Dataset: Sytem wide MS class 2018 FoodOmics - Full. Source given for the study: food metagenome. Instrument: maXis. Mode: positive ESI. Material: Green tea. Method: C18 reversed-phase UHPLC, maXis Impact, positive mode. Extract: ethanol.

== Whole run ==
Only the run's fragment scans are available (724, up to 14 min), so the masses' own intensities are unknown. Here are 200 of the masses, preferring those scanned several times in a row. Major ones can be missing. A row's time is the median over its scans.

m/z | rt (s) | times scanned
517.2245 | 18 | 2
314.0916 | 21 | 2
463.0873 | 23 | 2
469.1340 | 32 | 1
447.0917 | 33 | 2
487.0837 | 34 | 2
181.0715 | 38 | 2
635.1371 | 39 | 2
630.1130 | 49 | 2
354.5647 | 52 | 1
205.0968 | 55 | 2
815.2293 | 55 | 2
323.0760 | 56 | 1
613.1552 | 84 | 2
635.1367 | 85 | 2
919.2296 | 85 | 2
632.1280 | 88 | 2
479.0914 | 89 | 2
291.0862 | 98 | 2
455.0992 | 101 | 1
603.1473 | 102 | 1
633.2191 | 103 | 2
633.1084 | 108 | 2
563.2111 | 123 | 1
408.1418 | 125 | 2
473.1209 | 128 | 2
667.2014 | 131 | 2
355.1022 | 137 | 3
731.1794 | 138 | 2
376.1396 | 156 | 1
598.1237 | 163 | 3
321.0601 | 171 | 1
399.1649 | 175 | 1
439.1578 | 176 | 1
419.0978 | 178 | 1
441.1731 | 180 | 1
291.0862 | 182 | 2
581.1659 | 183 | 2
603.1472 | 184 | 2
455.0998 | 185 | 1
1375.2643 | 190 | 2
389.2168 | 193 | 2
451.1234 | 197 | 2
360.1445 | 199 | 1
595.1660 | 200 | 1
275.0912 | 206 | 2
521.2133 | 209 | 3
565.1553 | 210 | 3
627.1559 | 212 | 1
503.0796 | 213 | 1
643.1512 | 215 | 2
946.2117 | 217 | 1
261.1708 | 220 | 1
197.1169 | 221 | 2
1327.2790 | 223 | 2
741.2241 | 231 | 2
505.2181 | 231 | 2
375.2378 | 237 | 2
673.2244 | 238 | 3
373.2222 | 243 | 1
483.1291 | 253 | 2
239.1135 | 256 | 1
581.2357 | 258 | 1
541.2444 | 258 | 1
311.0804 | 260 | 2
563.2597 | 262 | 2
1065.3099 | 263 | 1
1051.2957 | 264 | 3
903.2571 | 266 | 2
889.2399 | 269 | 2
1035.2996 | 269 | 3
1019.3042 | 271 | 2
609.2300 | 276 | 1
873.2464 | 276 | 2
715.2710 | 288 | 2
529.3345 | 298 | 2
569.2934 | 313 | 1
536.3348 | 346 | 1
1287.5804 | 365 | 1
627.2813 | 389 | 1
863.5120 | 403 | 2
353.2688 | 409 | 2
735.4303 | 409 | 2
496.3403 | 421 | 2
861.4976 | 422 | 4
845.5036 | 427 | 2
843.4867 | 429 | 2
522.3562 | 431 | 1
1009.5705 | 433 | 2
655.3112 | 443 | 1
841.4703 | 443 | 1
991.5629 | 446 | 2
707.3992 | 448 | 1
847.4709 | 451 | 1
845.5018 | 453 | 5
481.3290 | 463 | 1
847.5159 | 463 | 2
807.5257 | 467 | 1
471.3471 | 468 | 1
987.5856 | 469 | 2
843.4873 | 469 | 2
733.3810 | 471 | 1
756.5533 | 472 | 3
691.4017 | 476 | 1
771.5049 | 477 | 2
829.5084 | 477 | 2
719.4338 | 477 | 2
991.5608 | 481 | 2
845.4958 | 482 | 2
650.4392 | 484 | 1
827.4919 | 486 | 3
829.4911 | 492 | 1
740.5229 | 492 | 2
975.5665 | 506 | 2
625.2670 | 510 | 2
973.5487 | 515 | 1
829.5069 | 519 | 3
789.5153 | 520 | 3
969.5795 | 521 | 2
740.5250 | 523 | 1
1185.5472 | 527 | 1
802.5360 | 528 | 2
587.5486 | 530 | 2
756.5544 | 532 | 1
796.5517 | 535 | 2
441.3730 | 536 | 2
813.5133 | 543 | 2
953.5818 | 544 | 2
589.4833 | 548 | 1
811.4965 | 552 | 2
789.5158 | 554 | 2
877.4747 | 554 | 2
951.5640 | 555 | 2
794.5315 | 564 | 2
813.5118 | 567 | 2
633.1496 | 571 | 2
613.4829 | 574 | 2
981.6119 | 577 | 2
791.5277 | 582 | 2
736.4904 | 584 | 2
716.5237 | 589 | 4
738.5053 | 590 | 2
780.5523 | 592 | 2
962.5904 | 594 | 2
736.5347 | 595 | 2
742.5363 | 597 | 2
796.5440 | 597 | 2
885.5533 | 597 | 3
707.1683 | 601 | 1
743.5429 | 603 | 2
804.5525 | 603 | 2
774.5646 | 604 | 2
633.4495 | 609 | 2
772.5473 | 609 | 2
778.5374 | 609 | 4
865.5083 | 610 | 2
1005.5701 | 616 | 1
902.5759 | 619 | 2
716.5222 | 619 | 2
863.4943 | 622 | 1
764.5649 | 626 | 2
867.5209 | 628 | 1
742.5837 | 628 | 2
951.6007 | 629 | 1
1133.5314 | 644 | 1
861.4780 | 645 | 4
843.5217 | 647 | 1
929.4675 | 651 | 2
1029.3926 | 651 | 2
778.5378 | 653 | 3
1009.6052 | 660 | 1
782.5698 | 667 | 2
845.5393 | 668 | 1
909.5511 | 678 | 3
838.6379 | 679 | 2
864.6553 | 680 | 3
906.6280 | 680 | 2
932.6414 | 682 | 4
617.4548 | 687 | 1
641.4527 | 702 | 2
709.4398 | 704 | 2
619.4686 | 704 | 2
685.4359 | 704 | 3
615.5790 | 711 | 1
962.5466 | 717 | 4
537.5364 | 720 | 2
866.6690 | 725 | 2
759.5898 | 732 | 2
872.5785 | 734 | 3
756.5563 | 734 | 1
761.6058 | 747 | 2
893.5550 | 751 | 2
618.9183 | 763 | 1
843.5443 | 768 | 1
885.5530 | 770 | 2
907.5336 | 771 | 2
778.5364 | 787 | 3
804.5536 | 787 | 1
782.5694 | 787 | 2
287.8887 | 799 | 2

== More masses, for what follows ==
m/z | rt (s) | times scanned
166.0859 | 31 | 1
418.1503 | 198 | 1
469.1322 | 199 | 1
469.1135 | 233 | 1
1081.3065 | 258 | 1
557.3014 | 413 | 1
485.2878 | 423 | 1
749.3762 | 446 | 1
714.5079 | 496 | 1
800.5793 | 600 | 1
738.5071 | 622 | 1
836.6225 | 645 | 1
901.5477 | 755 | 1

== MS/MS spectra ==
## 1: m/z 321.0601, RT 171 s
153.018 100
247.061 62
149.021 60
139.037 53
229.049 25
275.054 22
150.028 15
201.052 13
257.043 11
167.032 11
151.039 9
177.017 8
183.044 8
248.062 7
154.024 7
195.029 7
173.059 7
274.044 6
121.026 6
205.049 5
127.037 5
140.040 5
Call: Tentatively Dihydromyricetin, O=C1c2c(O)cc(O)cc2OC(c2cc(O)c(O)c(O)c2)C1O (C15H12O8, [M+H]+). Likely class: Flavonoids.
Chance of each structure for C15H12O8 [M+H]+: Dihydromyricetin, O=C1c2c(O)cc(O)cc2OC(c2cc(O)c(O)c(O)c2)C1O, p=0.65 | O=C1C(O)c2c(O)cc(O)cc2OC1c1ccc(O)c(O)c1O, p=0.15 | O=C1c2c(O)cc(O)cc2OC(c2cc(O)c(O)cc2O)C1O, p=0.05 | O=C1c2c(O)cc(O)cc2OC(c2c(O)cc(O)cc2O)C1O, p=0.05 | other, p=0.10
Assigned peaks: 275.054: C14H11O6+ (loss of CH2O2) | 257.043: C14H9O5+ (loss of CH2O2 + H2O) | 247.061: C13H11O5+ (loss of C2H2O3) | 229.049: C13H9O4+ (loss of C2H4O4) | 205.049: C11H9O4+ | 195.029: C9H7O5+ | 183.044: C12H7O2+ | 177.017: C9H5O4+ | 173.059: C11H9O2+ | 153.018: C7H5O4+ | 151.039: C8H7O3+

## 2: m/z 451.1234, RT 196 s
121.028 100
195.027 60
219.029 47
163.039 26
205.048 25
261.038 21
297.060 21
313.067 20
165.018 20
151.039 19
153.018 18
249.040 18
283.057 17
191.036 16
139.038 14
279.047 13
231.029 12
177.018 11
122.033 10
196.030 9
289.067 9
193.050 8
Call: Tentatively 6C-glucosyl-2-hydroxynaringenin, O=C(CC(=O)c1c(O)cc(O)c(C2OC(CO)C(O)C(O)C2O)c1O)c1ccc(O)cc1 (C21H22O11, [M+H]+).
Chance of each structure for C21H22O11 [M+H]+: 6C-glucosyl-2-hydroxynaringenin, O=C(CC(=O)c1c(O)cc(O)c(C2OC(CO)C(O)C(O)C2O)c1O)c1ccc(O)cc1, p=0.56 | O=C1CC(O)(c2ccc(O)cc2)Oc2c1c(O)cc(O)c2C1OC(CO)C(O)C(O)C1O, p=0.05 | other, p=0.39
Assigned peaks: 297.060: C13H13O8+ | 261.038: C13H9O6+ | 249.040: C12H9O6+ | 231.029: C12H7O5+ | 219.029: C11H7O5+ | 205.048: C11H9O4+ | 195.027: C9H7O5+ | 193.050: C10H9O4+ | 177.018: C9H5O4+ | 165.018: C8H5O4+ | 163.039: C9H7O3+ | 153.018: C7H5O4+ | 151.039: C8H7O3+ | 139.038: C7H7O3+ | 121.028: C7H5O2+

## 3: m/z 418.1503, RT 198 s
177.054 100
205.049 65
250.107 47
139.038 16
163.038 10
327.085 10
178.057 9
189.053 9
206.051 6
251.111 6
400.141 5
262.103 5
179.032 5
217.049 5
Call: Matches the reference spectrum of N-ethyl-2-pyrrolidinone substituted flavan-3-ols (three hydroxy groups on B-ring). Formula C21H23NO8, ion [M+H]+, structure CCN1C(=O)CCC1c1c(O)cc(O)c2c1OC(c1cc(O)c(O)c(O)c1)C(O)C2. Isomers are not excluded.
Assigned peaks: 250.107: C13H16NO4+ | 217.049: C12H9O4+ | 205.049: C11H9O4+ | 189.053: C11H9O3+ | 177.054: C10H9O3+ | 163.038: C9H7O3+ | 139.038: C7H7O3+

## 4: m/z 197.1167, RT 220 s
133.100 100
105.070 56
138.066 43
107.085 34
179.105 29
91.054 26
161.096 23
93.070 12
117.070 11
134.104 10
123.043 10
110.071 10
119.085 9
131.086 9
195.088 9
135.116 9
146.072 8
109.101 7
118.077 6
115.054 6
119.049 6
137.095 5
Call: [M+H]+ of C11H16O3, probably Loliolide, CC1(C)CC(O)CC2(C)OC(=O)C=C12.
Chance of each structure for C11H16O3 [M+H]+: Loliolide, CC1(C)CC(O)CC2(C)OC(=O)C=C12, p=0.87 | other, p=0.13
Assigned peaks: 179.105: C11H15O2+ (loss of H2O) | 161.096: C11H13O+ (loss of 2 H2O) | 137.095: C9H13O+ (loss of C2H4O2) | 135.116: C10H15+ (loss of CH2O3) | 133.100: C10H13+ (loss of CH2O2 + H2O) | 131.086: C10H11+ | 119.085: C9H11+ (loss of C2H6O3) | 119.049: C8H7O+ | 117.070: C9H9+ | 115.054: C9H7+ | 109.101: C8H13+ (loss of C3H4O3) | 107.085: C8H11+ (loss of C3H6O3) | 105.070: C8H9+ (loss of C3H8O3) | 93.070: C7H9+ | 91.054: C7H7+

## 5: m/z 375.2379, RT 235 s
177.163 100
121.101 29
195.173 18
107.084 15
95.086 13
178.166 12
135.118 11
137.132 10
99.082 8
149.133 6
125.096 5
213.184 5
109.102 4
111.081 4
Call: Tentatively Tsangane L 3-glucoside, CC1=C(CCC(C)O)C(C)(C)CC(OC2OC(CO)C(O)C(O)C2O)C1 or a related isomer (C19H34O7, [M+H]+).
Chance of each structure for C19H34O7 [M+H]+: Tsangane L 3-glucoside, CC1=C(CCC(C)O)C(C)(C)CC(OC2OC(CO)C(O)C(O)C2O)C1, p=0.34 | CC1=C(CCC(C)OC2OC(CO)C(O)C(O)C2O)C(C)(C)CC(O)C1, p=0.12 | other, p=0.54
Assigned peaks: 213.184: C13H25O2+ | 195.173: C13H23O+ | 177.163: C13H21+ | 149.133: C11H17+ | 137.132: C10H17+ | 125.096: C8H13O+ | 121.101: C9H13+ | 111.081: C7H11O+ | 109.102: C8H13+ | 107.084: C8H11+ | 95.086: C7H11+

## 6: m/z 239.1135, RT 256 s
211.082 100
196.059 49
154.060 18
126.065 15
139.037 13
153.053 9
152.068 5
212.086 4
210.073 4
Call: Tentatively 8-Ethoxycaffeine, CCOc1nc2c(c(=O)n(C)c(=O)n2C)n1C (C10H14N4O3, [M+H]+).
Chance of each structure for C10H14N4O3 [M+H]+: 8-Ethoxycaffeine, CCOc1nc2c(c(=O)n(C)c(=O)n2C)n1C, p=0.69 | other, p=0.31
Assigned peaks: 211.082: C8H11N4O3+ (loss of C2H4) | 196.059: C7H8N4O3+• | 154.060: C6H8N3O2+ (loss of C4H7NO) | 139.037: C5H5N3O2+• | 126.065: C5H8N3O+

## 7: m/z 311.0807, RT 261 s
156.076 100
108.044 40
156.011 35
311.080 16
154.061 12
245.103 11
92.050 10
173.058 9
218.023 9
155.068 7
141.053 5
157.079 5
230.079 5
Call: [M+H]+ of C12H14N4O4S, probably Sulfadimethoxine, COc1cc(NS(=O)(=O)c2ccc(N)cc2)nc(OC)n1.
Chance of each structure for C12H14N4O4S [M+H]+: Sulfadimethoxine, COc1cc(NS(=O)(=O)c2ccc(N)cc2)nc(OC)n1, p=0.79 | sulphamoprine, COc1cc(OC)nc(NS(=O)(=O)c2ccc(N)cc2)n1, p=0.09 | Sulfadoxine, COc1ncnc(NS(=O)(=O)c2ccc(N)cc2)c1OC, p=0.05 | other, p=0.07
Assigned peaks: 311.080: C12H15N4O4S+ (precursor) | 245.103: C12H13N4O2+ (loss of H2O2S) | 218.023: C6H8N3O4S+ (loss of C6H7N) | 156.076: C6H10N3O2+ | 156.011: C6H6NO2S+ | 154.061: C6H8N3O2+ | 108.044: C6H6NO+ | 92.050: C6H6N+

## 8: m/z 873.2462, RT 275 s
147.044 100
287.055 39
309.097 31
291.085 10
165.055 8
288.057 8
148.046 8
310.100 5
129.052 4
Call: Putatively camellikaempferoside A (C41H44O21, [M+H]+): CC1OC(OCC2OC(Oc3c(-c4ccc(O)cc4)oc4cc(O)cc(O)c4c3=O)C(OC(=O)C=Cc3ccc(O)cc3)C(OC3OCC(O)C(O)C3O)C2O)C(O)C(O)C1O No standard was run, so an isomer is possible.
Assigned peaks: 309.097: C15H17O7+ | 291.085: C15H15O6+ | 287.055: C15H11O6+ | 165.055: C9H9O3+ | 147.044: C9H7O2+

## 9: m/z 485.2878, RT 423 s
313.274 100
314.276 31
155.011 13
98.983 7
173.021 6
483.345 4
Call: [M+H]+ of LPG 16:0, C22H45O9P; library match, given at the level the spectrum supports.
Assigned peaks: 313.274: C19H37O3+ | 173.021: C3H10O6P+

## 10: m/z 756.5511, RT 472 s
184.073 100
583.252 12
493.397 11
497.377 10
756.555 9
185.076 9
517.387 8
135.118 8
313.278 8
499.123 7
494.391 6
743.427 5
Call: PC 34:3, C42H78NO8P, [M+H]+; phosphatidylcholine by its class-specific fragments. Only the total of carbons and double bonds is known.
Assigned peaks: 756.555: C42H79NO8P+ (precursor) | 517.387: C32H53O5+ | 184.073: C5H15NO4P+

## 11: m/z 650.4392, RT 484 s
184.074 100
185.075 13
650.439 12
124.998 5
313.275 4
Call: A weak lead: PC 25:1;O, C33H64NO9P, [M+H]+.
Assigned peaks: 650.439: C33H65NO9P+ (precursor) | 184.074: C5H15NO4P+

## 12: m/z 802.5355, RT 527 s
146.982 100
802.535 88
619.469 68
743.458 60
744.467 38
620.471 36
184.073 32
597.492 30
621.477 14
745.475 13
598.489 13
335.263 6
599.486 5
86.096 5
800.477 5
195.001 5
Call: [M+Na]+ of PC 36:5, C44H78NO8P.
Assigned peaks: 802.535: C44H78NNaO8P+ (precursor) | 745.475: C41H71NaO8P+ (loss of C3H7N) | 744.467: C41H70NaO8P+• | 743.458: C41H69NaO8P+ (loss of C3H9N) | 598.489: C33H70NNaO4P+ | 195.001: C3H9NaO6P+ | 146.982: C2H5NaO4P+ | 86.096: C5H12N+

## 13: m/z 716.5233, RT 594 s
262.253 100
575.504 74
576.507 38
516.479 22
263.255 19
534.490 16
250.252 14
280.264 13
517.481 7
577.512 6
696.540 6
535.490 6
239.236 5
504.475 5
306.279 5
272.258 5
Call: Lipid: PE 34:2 (C39H74NO8P, [M+H]+). Only the total of carbons and double bonds is known.
Assigned peaks: 576.507: C33H71NO4P+ | 575.504: C37H67O4+ | 504.475: C33H62NO2+ | 306.279: C20H36NO+ | 280.264: C18H34NO+ | 272.258: C16H34NO2+ | 262.253: C18H32N+ | 250.252: C17H32N+ | 239.236: C16H31O+

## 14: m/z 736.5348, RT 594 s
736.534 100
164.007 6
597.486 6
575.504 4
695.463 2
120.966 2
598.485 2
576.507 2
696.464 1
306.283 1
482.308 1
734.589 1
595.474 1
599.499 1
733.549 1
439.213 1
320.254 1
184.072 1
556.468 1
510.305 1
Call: A weak lead: HexCer 34:2;O3, C40H75NO9, [M+Na]+. This ion alone may not settle the call.
Assigned peaks: 736.534: C40H75NNaO9+ (precursor) | 575.504: C37H67O4+ | 556.468: C34H63NNaO3+ | 510.305: C25H45NNaO8+ | 320.254: C18H35NNaO2+ | 164.007: C6H5NaO4+•

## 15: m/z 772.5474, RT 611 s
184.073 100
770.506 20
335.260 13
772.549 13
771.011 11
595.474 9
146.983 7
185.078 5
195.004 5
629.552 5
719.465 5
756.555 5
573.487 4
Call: [M+H]+ of PC 34:3;O, C42H78NO9P.
Assigned peaks: 772.549: C42H79NO9P+ (precursor) | 629.552: C41H73O4+ | 573.487: C37H65O4+ | 335.260: C24H33N+• | 195.004: C5H8O6P+ | 184.073: C5H15NO4P+ | 146.983: C4H4O4P+

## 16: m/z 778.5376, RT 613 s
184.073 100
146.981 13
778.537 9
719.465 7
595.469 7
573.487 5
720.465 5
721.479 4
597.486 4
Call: [M+H]+ of PC 36:6, C44H76NO8P.
Assigned peaks: 778.537: C44H77NO8P+ (precursor) | 721.479: C41H70O8P+ (loss of C3H7N) | 719.465: C41H68O8P+ (loss of C3H9N) | 573.487: C37H65O4+ | 184.073: C5H15NO4P+

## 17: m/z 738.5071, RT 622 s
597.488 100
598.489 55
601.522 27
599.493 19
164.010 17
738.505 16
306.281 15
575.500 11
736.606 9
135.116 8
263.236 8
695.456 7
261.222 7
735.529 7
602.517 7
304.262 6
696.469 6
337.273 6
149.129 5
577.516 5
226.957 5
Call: Lipid: PE 36:5 (C41H72NO8P, [M+H]+).
Assigned peaks: 738.505: C41H73NO8P+ (precursor) | 597.488: C39H65O4+ | 577.516: C37H69O4+ | 575.500: C37H67O4+ | 337.273: C21H37O3+ | 304.262: C20H34NO+ | 263.236: C18H31O+ | 164.010: C4H7NO4P+ | 135.116: C10H15+

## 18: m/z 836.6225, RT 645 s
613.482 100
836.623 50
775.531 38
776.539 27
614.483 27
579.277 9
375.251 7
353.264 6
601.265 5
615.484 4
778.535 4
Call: Likely the lipid HexCer 40:2;O4 (C46H87NO10, [M+Na]+). This ion alone may not settle the call.
Assigned peaks: 836.623: C46H87NNaO10+ (precursor) | 613.482: C37H66NaO5+ | 353.264: C19H38NaO4+

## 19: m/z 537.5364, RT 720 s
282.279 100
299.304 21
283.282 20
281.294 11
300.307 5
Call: Tentatively N-[2-(hexadecanoylamino)ethyl]hexadecanamide, CCCCCCCCCCCCCCCC(=O)NCCNC(=O)CCCCCCCCCCCCCCC or a related isomer (C34H68N2O2, [M+H]+).
Assigned peaks: 299.304: C18H39N2O+ | 282.279: C18H36NO+ | 281.294: C18H37N2+

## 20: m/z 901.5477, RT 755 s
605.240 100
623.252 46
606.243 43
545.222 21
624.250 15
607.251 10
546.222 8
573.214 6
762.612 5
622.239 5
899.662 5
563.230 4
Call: Tentatively C=Cc1c(C)c2cc3nc(c4c5[nH]c(cc6nc(cc1[nH]2)C(C=O)=C6CC)c(C)c5C(=O)C4(O)C(=O)OC)C(CCC(=O)OCC=C(C)CCCC(C)CCCC(C)CCCC(C)C)C3C or a related isomer (C55H72N4O7, [M+H]+). Likely class: Tetrapyrroles and derivatives.
Assigned peaks: 623.252: C35H35N4O7+ | 607.251: C35H35N4O6+ | 605.240: C35H33N4O6+ | 573.214: C34H29N4O5+ | 563.230: C33H31N4O5+ | 546.222: C30H32N3O7+

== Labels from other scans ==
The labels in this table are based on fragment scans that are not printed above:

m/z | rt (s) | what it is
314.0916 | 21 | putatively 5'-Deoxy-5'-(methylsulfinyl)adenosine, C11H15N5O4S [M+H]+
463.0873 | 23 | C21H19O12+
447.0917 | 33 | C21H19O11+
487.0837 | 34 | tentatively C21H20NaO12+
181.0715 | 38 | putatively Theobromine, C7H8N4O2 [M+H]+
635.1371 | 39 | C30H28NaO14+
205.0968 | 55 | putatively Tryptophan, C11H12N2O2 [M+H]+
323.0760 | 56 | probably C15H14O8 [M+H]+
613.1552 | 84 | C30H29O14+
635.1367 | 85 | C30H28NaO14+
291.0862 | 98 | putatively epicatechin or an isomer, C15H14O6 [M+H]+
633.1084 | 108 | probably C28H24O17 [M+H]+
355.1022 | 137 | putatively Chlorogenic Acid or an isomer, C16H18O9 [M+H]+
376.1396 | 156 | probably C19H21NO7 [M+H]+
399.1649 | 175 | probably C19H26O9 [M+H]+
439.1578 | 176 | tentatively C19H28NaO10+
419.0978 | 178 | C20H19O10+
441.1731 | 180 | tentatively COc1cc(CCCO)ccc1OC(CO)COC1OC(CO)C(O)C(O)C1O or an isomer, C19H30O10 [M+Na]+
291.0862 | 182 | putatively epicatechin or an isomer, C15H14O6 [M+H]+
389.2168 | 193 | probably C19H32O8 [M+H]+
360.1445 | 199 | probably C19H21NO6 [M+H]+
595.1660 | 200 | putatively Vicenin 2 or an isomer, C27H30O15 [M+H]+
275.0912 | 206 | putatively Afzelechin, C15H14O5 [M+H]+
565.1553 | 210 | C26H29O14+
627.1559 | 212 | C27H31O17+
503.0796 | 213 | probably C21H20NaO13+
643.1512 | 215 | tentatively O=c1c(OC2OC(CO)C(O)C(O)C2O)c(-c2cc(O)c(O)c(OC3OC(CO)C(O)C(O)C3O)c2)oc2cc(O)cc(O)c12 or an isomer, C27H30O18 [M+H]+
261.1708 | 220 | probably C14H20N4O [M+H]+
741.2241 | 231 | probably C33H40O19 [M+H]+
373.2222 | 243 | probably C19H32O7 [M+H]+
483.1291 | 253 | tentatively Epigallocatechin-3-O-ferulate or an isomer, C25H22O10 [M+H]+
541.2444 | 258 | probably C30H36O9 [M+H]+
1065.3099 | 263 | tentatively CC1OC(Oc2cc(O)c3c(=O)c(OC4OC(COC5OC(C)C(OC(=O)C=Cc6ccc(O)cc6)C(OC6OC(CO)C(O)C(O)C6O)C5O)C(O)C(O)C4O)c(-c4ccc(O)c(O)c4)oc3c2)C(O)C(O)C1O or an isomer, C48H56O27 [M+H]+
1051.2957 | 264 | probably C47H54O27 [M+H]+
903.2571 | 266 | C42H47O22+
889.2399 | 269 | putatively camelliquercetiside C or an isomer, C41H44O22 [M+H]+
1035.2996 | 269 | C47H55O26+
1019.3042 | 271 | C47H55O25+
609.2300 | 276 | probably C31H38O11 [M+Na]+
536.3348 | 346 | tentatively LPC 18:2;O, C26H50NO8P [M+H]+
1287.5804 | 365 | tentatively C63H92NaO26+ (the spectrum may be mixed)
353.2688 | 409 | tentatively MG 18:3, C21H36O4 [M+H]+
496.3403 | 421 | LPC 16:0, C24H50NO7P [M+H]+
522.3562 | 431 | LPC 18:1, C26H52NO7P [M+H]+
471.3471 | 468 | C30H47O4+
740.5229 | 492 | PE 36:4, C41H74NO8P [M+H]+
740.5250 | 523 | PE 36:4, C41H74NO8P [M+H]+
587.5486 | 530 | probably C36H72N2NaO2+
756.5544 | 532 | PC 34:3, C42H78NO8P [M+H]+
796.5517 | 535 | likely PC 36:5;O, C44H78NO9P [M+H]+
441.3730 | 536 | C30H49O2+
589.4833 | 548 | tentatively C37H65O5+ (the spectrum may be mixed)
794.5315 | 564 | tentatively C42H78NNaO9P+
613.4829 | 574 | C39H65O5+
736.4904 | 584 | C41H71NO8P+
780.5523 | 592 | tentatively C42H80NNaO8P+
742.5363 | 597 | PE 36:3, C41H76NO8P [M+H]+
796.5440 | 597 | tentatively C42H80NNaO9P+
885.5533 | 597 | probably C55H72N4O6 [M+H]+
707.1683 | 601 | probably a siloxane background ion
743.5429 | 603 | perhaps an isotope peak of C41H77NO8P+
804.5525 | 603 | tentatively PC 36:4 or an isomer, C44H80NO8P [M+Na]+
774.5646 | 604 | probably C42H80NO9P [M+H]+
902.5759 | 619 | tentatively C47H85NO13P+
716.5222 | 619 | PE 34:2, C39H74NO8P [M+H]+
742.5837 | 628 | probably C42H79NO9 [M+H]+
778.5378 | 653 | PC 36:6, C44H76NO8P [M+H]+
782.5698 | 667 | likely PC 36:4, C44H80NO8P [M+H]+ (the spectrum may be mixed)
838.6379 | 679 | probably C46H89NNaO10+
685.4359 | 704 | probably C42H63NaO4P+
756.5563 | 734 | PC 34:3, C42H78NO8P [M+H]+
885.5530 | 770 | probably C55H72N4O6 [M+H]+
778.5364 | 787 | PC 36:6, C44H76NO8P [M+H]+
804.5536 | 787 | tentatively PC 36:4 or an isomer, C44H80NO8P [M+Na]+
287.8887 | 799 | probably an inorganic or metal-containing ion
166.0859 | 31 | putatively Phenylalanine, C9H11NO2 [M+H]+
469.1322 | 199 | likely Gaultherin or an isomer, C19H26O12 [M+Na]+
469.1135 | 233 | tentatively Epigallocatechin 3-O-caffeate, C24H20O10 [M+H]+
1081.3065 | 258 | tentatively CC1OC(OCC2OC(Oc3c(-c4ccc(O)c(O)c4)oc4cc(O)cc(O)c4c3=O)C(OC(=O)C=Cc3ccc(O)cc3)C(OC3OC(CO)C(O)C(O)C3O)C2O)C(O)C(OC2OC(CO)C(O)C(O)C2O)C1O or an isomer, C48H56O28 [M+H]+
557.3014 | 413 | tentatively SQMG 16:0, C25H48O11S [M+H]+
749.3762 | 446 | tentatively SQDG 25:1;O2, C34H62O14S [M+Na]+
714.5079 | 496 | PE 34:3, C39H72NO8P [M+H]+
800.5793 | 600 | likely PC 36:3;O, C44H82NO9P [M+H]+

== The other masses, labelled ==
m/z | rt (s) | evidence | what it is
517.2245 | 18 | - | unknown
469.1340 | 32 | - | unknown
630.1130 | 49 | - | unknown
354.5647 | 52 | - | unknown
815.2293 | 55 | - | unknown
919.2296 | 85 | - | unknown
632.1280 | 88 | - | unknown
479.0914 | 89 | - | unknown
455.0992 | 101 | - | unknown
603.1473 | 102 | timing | probably [2M+Na]+ of the molecule that gives 291.0862 (putatively epicatechin or an isomer)
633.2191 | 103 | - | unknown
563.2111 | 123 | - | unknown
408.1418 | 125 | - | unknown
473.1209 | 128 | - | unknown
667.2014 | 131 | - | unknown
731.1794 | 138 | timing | probably [2M+Na]+ of the molecule that gives 355.1022 (putatively Chlorogenic Acid or an isomer)
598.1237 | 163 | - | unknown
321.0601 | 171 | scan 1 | tentatively Dihydromyricetin, C15H12O8 [M+H]+
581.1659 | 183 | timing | probably [2M+H]+ of the molecule that gives 291.0862 (putatively epicatechin or an isomer)
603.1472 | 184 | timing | probably [2M+Na]+ of the molecule that gives 291.0862 (putatively epicatechin or an isomer)
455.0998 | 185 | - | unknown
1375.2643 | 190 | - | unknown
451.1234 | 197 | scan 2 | tentatively 6C-glucosyl-2-hydroxynaringenin, C21H22O11 [M+H]+
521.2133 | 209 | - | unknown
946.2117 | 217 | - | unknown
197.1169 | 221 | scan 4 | likely Loliolide, C11H16O3 [M+H]+
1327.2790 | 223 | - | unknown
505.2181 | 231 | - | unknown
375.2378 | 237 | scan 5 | tentatively Tsangane L 3-glucoside or an isomer, C19H34O7 [M+H]+
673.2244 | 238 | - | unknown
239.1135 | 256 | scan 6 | tentatively 8-Ethoxycaffeine, C10H14N4O3 [M+H]+
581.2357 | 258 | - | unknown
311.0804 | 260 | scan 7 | likely Sulfadimethoxine, C12H14N4O4S [M+H]+, often an added standard
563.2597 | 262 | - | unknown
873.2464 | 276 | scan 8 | putatively camellikaempferoside A or an isomer, C41H44O21 [M+H]+
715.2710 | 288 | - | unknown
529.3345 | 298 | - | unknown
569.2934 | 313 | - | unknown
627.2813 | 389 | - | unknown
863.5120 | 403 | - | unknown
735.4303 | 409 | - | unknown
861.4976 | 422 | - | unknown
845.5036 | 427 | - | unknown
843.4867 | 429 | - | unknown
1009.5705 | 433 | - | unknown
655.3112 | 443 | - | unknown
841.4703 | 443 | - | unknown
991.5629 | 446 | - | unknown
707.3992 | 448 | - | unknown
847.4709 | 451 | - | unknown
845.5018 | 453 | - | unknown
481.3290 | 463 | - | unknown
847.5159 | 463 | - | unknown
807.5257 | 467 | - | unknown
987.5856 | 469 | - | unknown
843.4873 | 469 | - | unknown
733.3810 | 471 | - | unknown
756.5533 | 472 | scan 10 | PC 34:3, C42H78NO8P [M+H]+
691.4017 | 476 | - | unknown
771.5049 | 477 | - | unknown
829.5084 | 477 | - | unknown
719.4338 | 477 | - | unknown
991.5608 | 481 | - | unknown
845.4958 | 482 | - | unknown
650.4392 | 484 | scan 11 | tentatively PC 25:1;O, C33H64NO9P [M+H]+
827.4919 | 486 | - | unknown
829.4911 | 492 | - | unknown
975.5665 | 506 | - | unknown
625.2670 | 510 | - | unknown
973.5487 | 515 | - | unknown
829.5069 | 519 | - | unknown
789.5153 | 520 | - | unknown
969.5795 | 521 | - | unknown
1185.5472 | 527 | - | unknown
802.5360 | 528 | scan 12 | PC 36:5, C44H78NO8P [M+Na]+
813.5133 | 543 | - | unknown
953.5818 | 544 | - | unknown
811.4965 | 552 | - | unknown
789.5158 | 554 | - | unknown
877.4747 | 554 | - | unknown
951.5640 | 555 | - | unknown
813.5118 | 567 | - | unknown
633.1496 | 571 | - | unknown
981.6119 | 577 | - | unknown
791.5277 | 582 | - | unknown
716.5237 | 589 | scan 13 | PE 34:2, C39H74NO8P [M+H]+
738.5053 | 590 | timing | probably [M+Na]+ of the molecule that gives 716.5237 (PE 34:2)
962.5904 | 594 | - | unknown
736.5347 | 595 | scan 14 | tentatively HexCer 34:2;O3, C40H75NO9 [M+Na]+
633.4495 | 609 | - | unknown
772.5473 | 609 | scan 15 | PC 34:3;O, C42H78NO9P [M+H]+
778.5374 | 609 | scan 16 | PC 36:6, C44H76NO8P [M+H]+
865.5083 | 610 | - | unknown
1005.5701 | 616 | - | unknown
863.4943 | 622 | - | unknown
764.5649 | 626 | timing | probably [M+Na]+ of the molecule that gives 742.5837 (C42H79NO9)
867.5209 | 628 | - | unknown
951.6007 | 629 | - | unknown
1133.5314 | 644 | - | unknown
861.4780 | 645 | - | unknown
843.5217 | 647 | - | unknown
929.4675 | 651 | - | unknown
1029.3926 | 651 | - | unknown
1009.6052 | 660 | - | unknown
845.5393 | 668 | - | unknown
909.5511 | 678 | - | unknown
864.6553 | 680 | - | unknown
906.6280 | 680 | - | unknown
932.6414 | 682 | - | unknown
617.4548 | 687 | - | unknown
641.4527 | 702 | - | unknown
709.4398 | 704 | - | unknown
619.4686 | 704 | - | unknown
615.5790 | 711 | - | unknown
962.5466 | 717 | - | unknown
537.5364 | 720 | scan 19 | tentatively N-[2-(hexadecanoylamino)ethyl]hexadecanamide or an isomer, C34H68N2O2 [M+H]+, usually a lab contaminant
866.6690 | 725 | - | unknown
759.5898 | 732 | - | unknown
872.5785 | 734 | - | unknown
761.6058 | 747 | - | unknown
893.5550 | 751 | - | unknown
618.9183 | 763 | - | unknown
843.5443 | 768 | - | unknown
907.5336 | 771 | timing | probably [M+Na]+ of the molecule that gives 885.5530 (C55H72N4O6)
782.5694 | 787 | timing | probably [M+H]+ of the molecule that gives 804.5536 (tentatively PC 36:4 or an isomer)
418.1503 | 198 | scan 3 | putatively N-ethyl-2-pyrrolidinone substituted flavan-3-ols (three hydroxy groups on B-ring), C21H23NO8 [M+H]+
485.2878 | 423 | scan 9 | putatively LPG 16:0, C22H45O9P [M+H]+
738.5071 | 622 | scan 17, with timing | PE 36:5, C41H72NO8P [M+H]+, though it may just be [M+Na]+ of the molecule that gives 716.5222 (PE 34:2)
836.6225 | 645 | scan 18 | likely HexCer 40:2;O4, C46H87NO10 [M+Na]+
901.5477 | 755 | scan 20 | tentatively C=Cc1c(C)c2cc3nc(c4c5[nH]c(cc6nc(cc1[nH]2)C(C=O)=C6CC)c(C)c5C(=O)C4(O)C(=O)OC)C(CCC(=O)OCC=C(C)CCCC(C)CCCC(C)CCCC(C)C)C3C or an isomer, C55H72N4O7 [M+H]+

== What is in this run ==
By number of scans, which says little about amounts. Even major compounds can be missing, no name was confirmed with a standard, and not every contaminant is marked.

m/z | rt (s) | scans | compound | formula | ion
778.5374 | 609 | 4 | PC 36:6 | C44H76NO8P | [M+H]+
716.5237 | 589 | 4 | PE 34:2 | C39H74NO8P | [M+H]+
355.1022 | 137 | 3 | putatively Chlorogenic Acid or an isomer | C16H18O9 | [M+H]+
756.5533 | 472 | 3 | PC 34:3 | C42H78NO8P | [M+H]+
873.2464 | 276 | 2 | putatively camellikaempferoside A or an isomer | C41H44O21 | [M+H]+
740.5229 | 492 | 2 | PE 36:4 | C41H74NO8P | [M+H]+
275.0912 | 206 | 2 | putatively Afzelechin | C15H14O5 | [M+H]+
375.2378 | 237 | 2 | tentatively Tsangane L 3-glucoside or an isomer | C19H34O7 | [M+H]+
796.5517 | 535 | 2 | likely PC 36:5;O | C44H78NO9P | [M+H]+
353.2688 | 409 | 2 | tentatively MG 18:3 | C21H36O4 | [M+H]+
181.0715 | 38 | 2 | putatively Theobromine | C7H8N4O2 | [M+H]+
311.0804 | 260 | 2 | likely Sulfadimethoxine, often an added standard | C12H14N4O4S | [M+H]+
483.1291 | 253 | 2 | tentatively Epigallocatechin-3-O-ferulate or an isomer | C25H22O10 | [M+H]+
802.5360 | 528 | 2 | PC 36:5 | C44H78NO8P | [M+Na]+
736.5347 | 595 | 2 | tentatively HexCer 34:2;O3 | C40H75NO9 | [M+Na]+
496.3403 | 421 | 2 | LPC 16:0 | C24H50NO7P | [M+H]+
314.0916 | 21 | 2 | putatively 5'-Deoxy-5'-(methylsulfinyl)adenosine | C11H15N5O4S | [M+H]+
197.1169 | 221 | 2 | likely Loliolide | C11H16O3 | [M+H]+
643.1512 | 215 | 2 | tentatively O=c1c(OC2OC(CO)C(O)C(O)C2O)c(-c2cc(O)c(O)c(OC3OC(CO)C(O)C(O)C3O)c2)oc2cc(O)cc(O)c12 or an isomer | C27H30O18 | [M+H]+
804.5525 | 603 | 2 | tentatively PC 36:4 or an isomer | C44H80NO8P | [M+Na]+
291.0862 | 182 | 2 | putatively epicatechin or an isomer | C15H14O6 | [M+H]+
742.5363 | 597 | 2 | PE 36:3 | C41H76NO8P | [M+H]+
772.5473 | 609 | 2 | PC 34:3;O | C42H78NO9P | [M+H]+
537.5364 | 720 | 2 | tentatively N-[2-(hexadecanoylamino)ethyl]hexadecanamide or an isomer, usually a lab contaminant | C34H68N2O2 | [M+H]+
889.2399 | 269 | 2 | putatively camelliquercetiside C or an isomer | C41H44O22 | [M+H]+
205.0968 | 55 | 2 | putatively Tryptophan | C11H12N2O2 | [M+H]+
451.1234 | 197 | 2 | tentatively 6C-glucosyl-2-hydroxynaringenin | C21H22O11 | [M+H]+
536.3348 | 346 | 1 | tentatively LPC 18:2;O | C26H50NO8P | [M+H]+
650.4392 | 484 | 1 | tentatively PC 25:1;O | C33H64NO9P | [M+H]+
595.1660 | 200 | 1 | putatively Vicenin 2 or an isomer | C27H30O15 | [M+H]+
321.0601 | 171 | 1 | tentatively Dihydromyricetin | C15H12O8 | [M+H]+
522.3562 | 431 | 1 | LPC 18:1 | C26H52NO7P | [M+H]+
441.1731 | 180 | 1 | tentatively COc1cc(CCCO)ccc1OC(CO)COC1OC(CO)C(O)C(O)C1O or an isomer | C19H30O10 | [M+Na]+
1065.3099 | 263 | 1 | tentatively CC1OC(Oc2cc(O)c3c(=O)c(OC4OC(COC5OC(C)C(OC(=O)C=Cc6ccc(O)cc6)C(OC6OC(CO)C(O)C(O)C6O)C5O)C(O)C(O)C4O)c(-c4ccc(O)c(O)c4)oc3c2)C(O)C(O)C1O or an isomer | C48H56O27 | [M+H]+
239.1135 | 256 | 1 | tentatively 8-Ethoxycaffeine | C10H14N4O3 | [M+H]+
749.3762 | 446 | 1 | tentatively SQDG 25:1;O2 | C34H62O14S | [M+Na]+
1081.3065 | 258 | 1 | tentatively CC1OC(OCC2OC(Oc3c(-c4ccc(O)c(O)c4)oc4cc(O)cc(O)c4c3=O)C(OC(=O)C=Cc3ccc(O)cc3)C(OC3OC(CO)C(O)C(O)C3O)C2O)C(O)C(OC2OC(CO)C(O)C(O)C2O)C1O or an isomer | C48H56O28 | [M+H]+
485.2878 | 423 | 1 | putatively LPG 16:0 | C22H45O9P | [M+H]+
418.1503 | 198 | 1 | putatively N-ethyl-2-pyrrolidinone substituted flavan-3-ols (three hydroxy groups on B-ring) | C21H23NO8 | [M+H]+
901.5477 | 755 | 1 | tentatively C=Cc1c(C)c2cc3nc(c4c5[nH]c(cc6nc(cc1[nH]2)C(C=O)=C6CC)c(C)c5C(=O)C4(O)C(=O)OC)C(CCC(=O)OCC=C(C)CCCC(C)CCCC(C)CCCC(C)C)C3C or an isomer | C55H72N4O7 | [M+H]+
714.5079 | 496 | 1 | PE 34:3 | C39H72NO8P | [M+H]+
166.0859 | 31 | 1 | putatively Phenylalanine | C9H11NO2 | [M+H]+
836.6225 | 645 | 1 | likely HexCer 40:2;O4 | C46H87NO10 | [M+Na]+
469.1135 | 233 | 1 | tentatively Epigallocatechin 3-O-caffeate | C24H20O10 | [M+H]+
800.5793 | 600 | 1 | likely PC 36:3;O | C44H82NO9P | [M+H]+
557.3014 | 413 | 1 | tentatively SQMG 16:0 | C25H48O11S | [M+H]+
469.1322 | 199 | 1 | likely Gaultherin or an isomer | C19H26O12 | [M+Na]+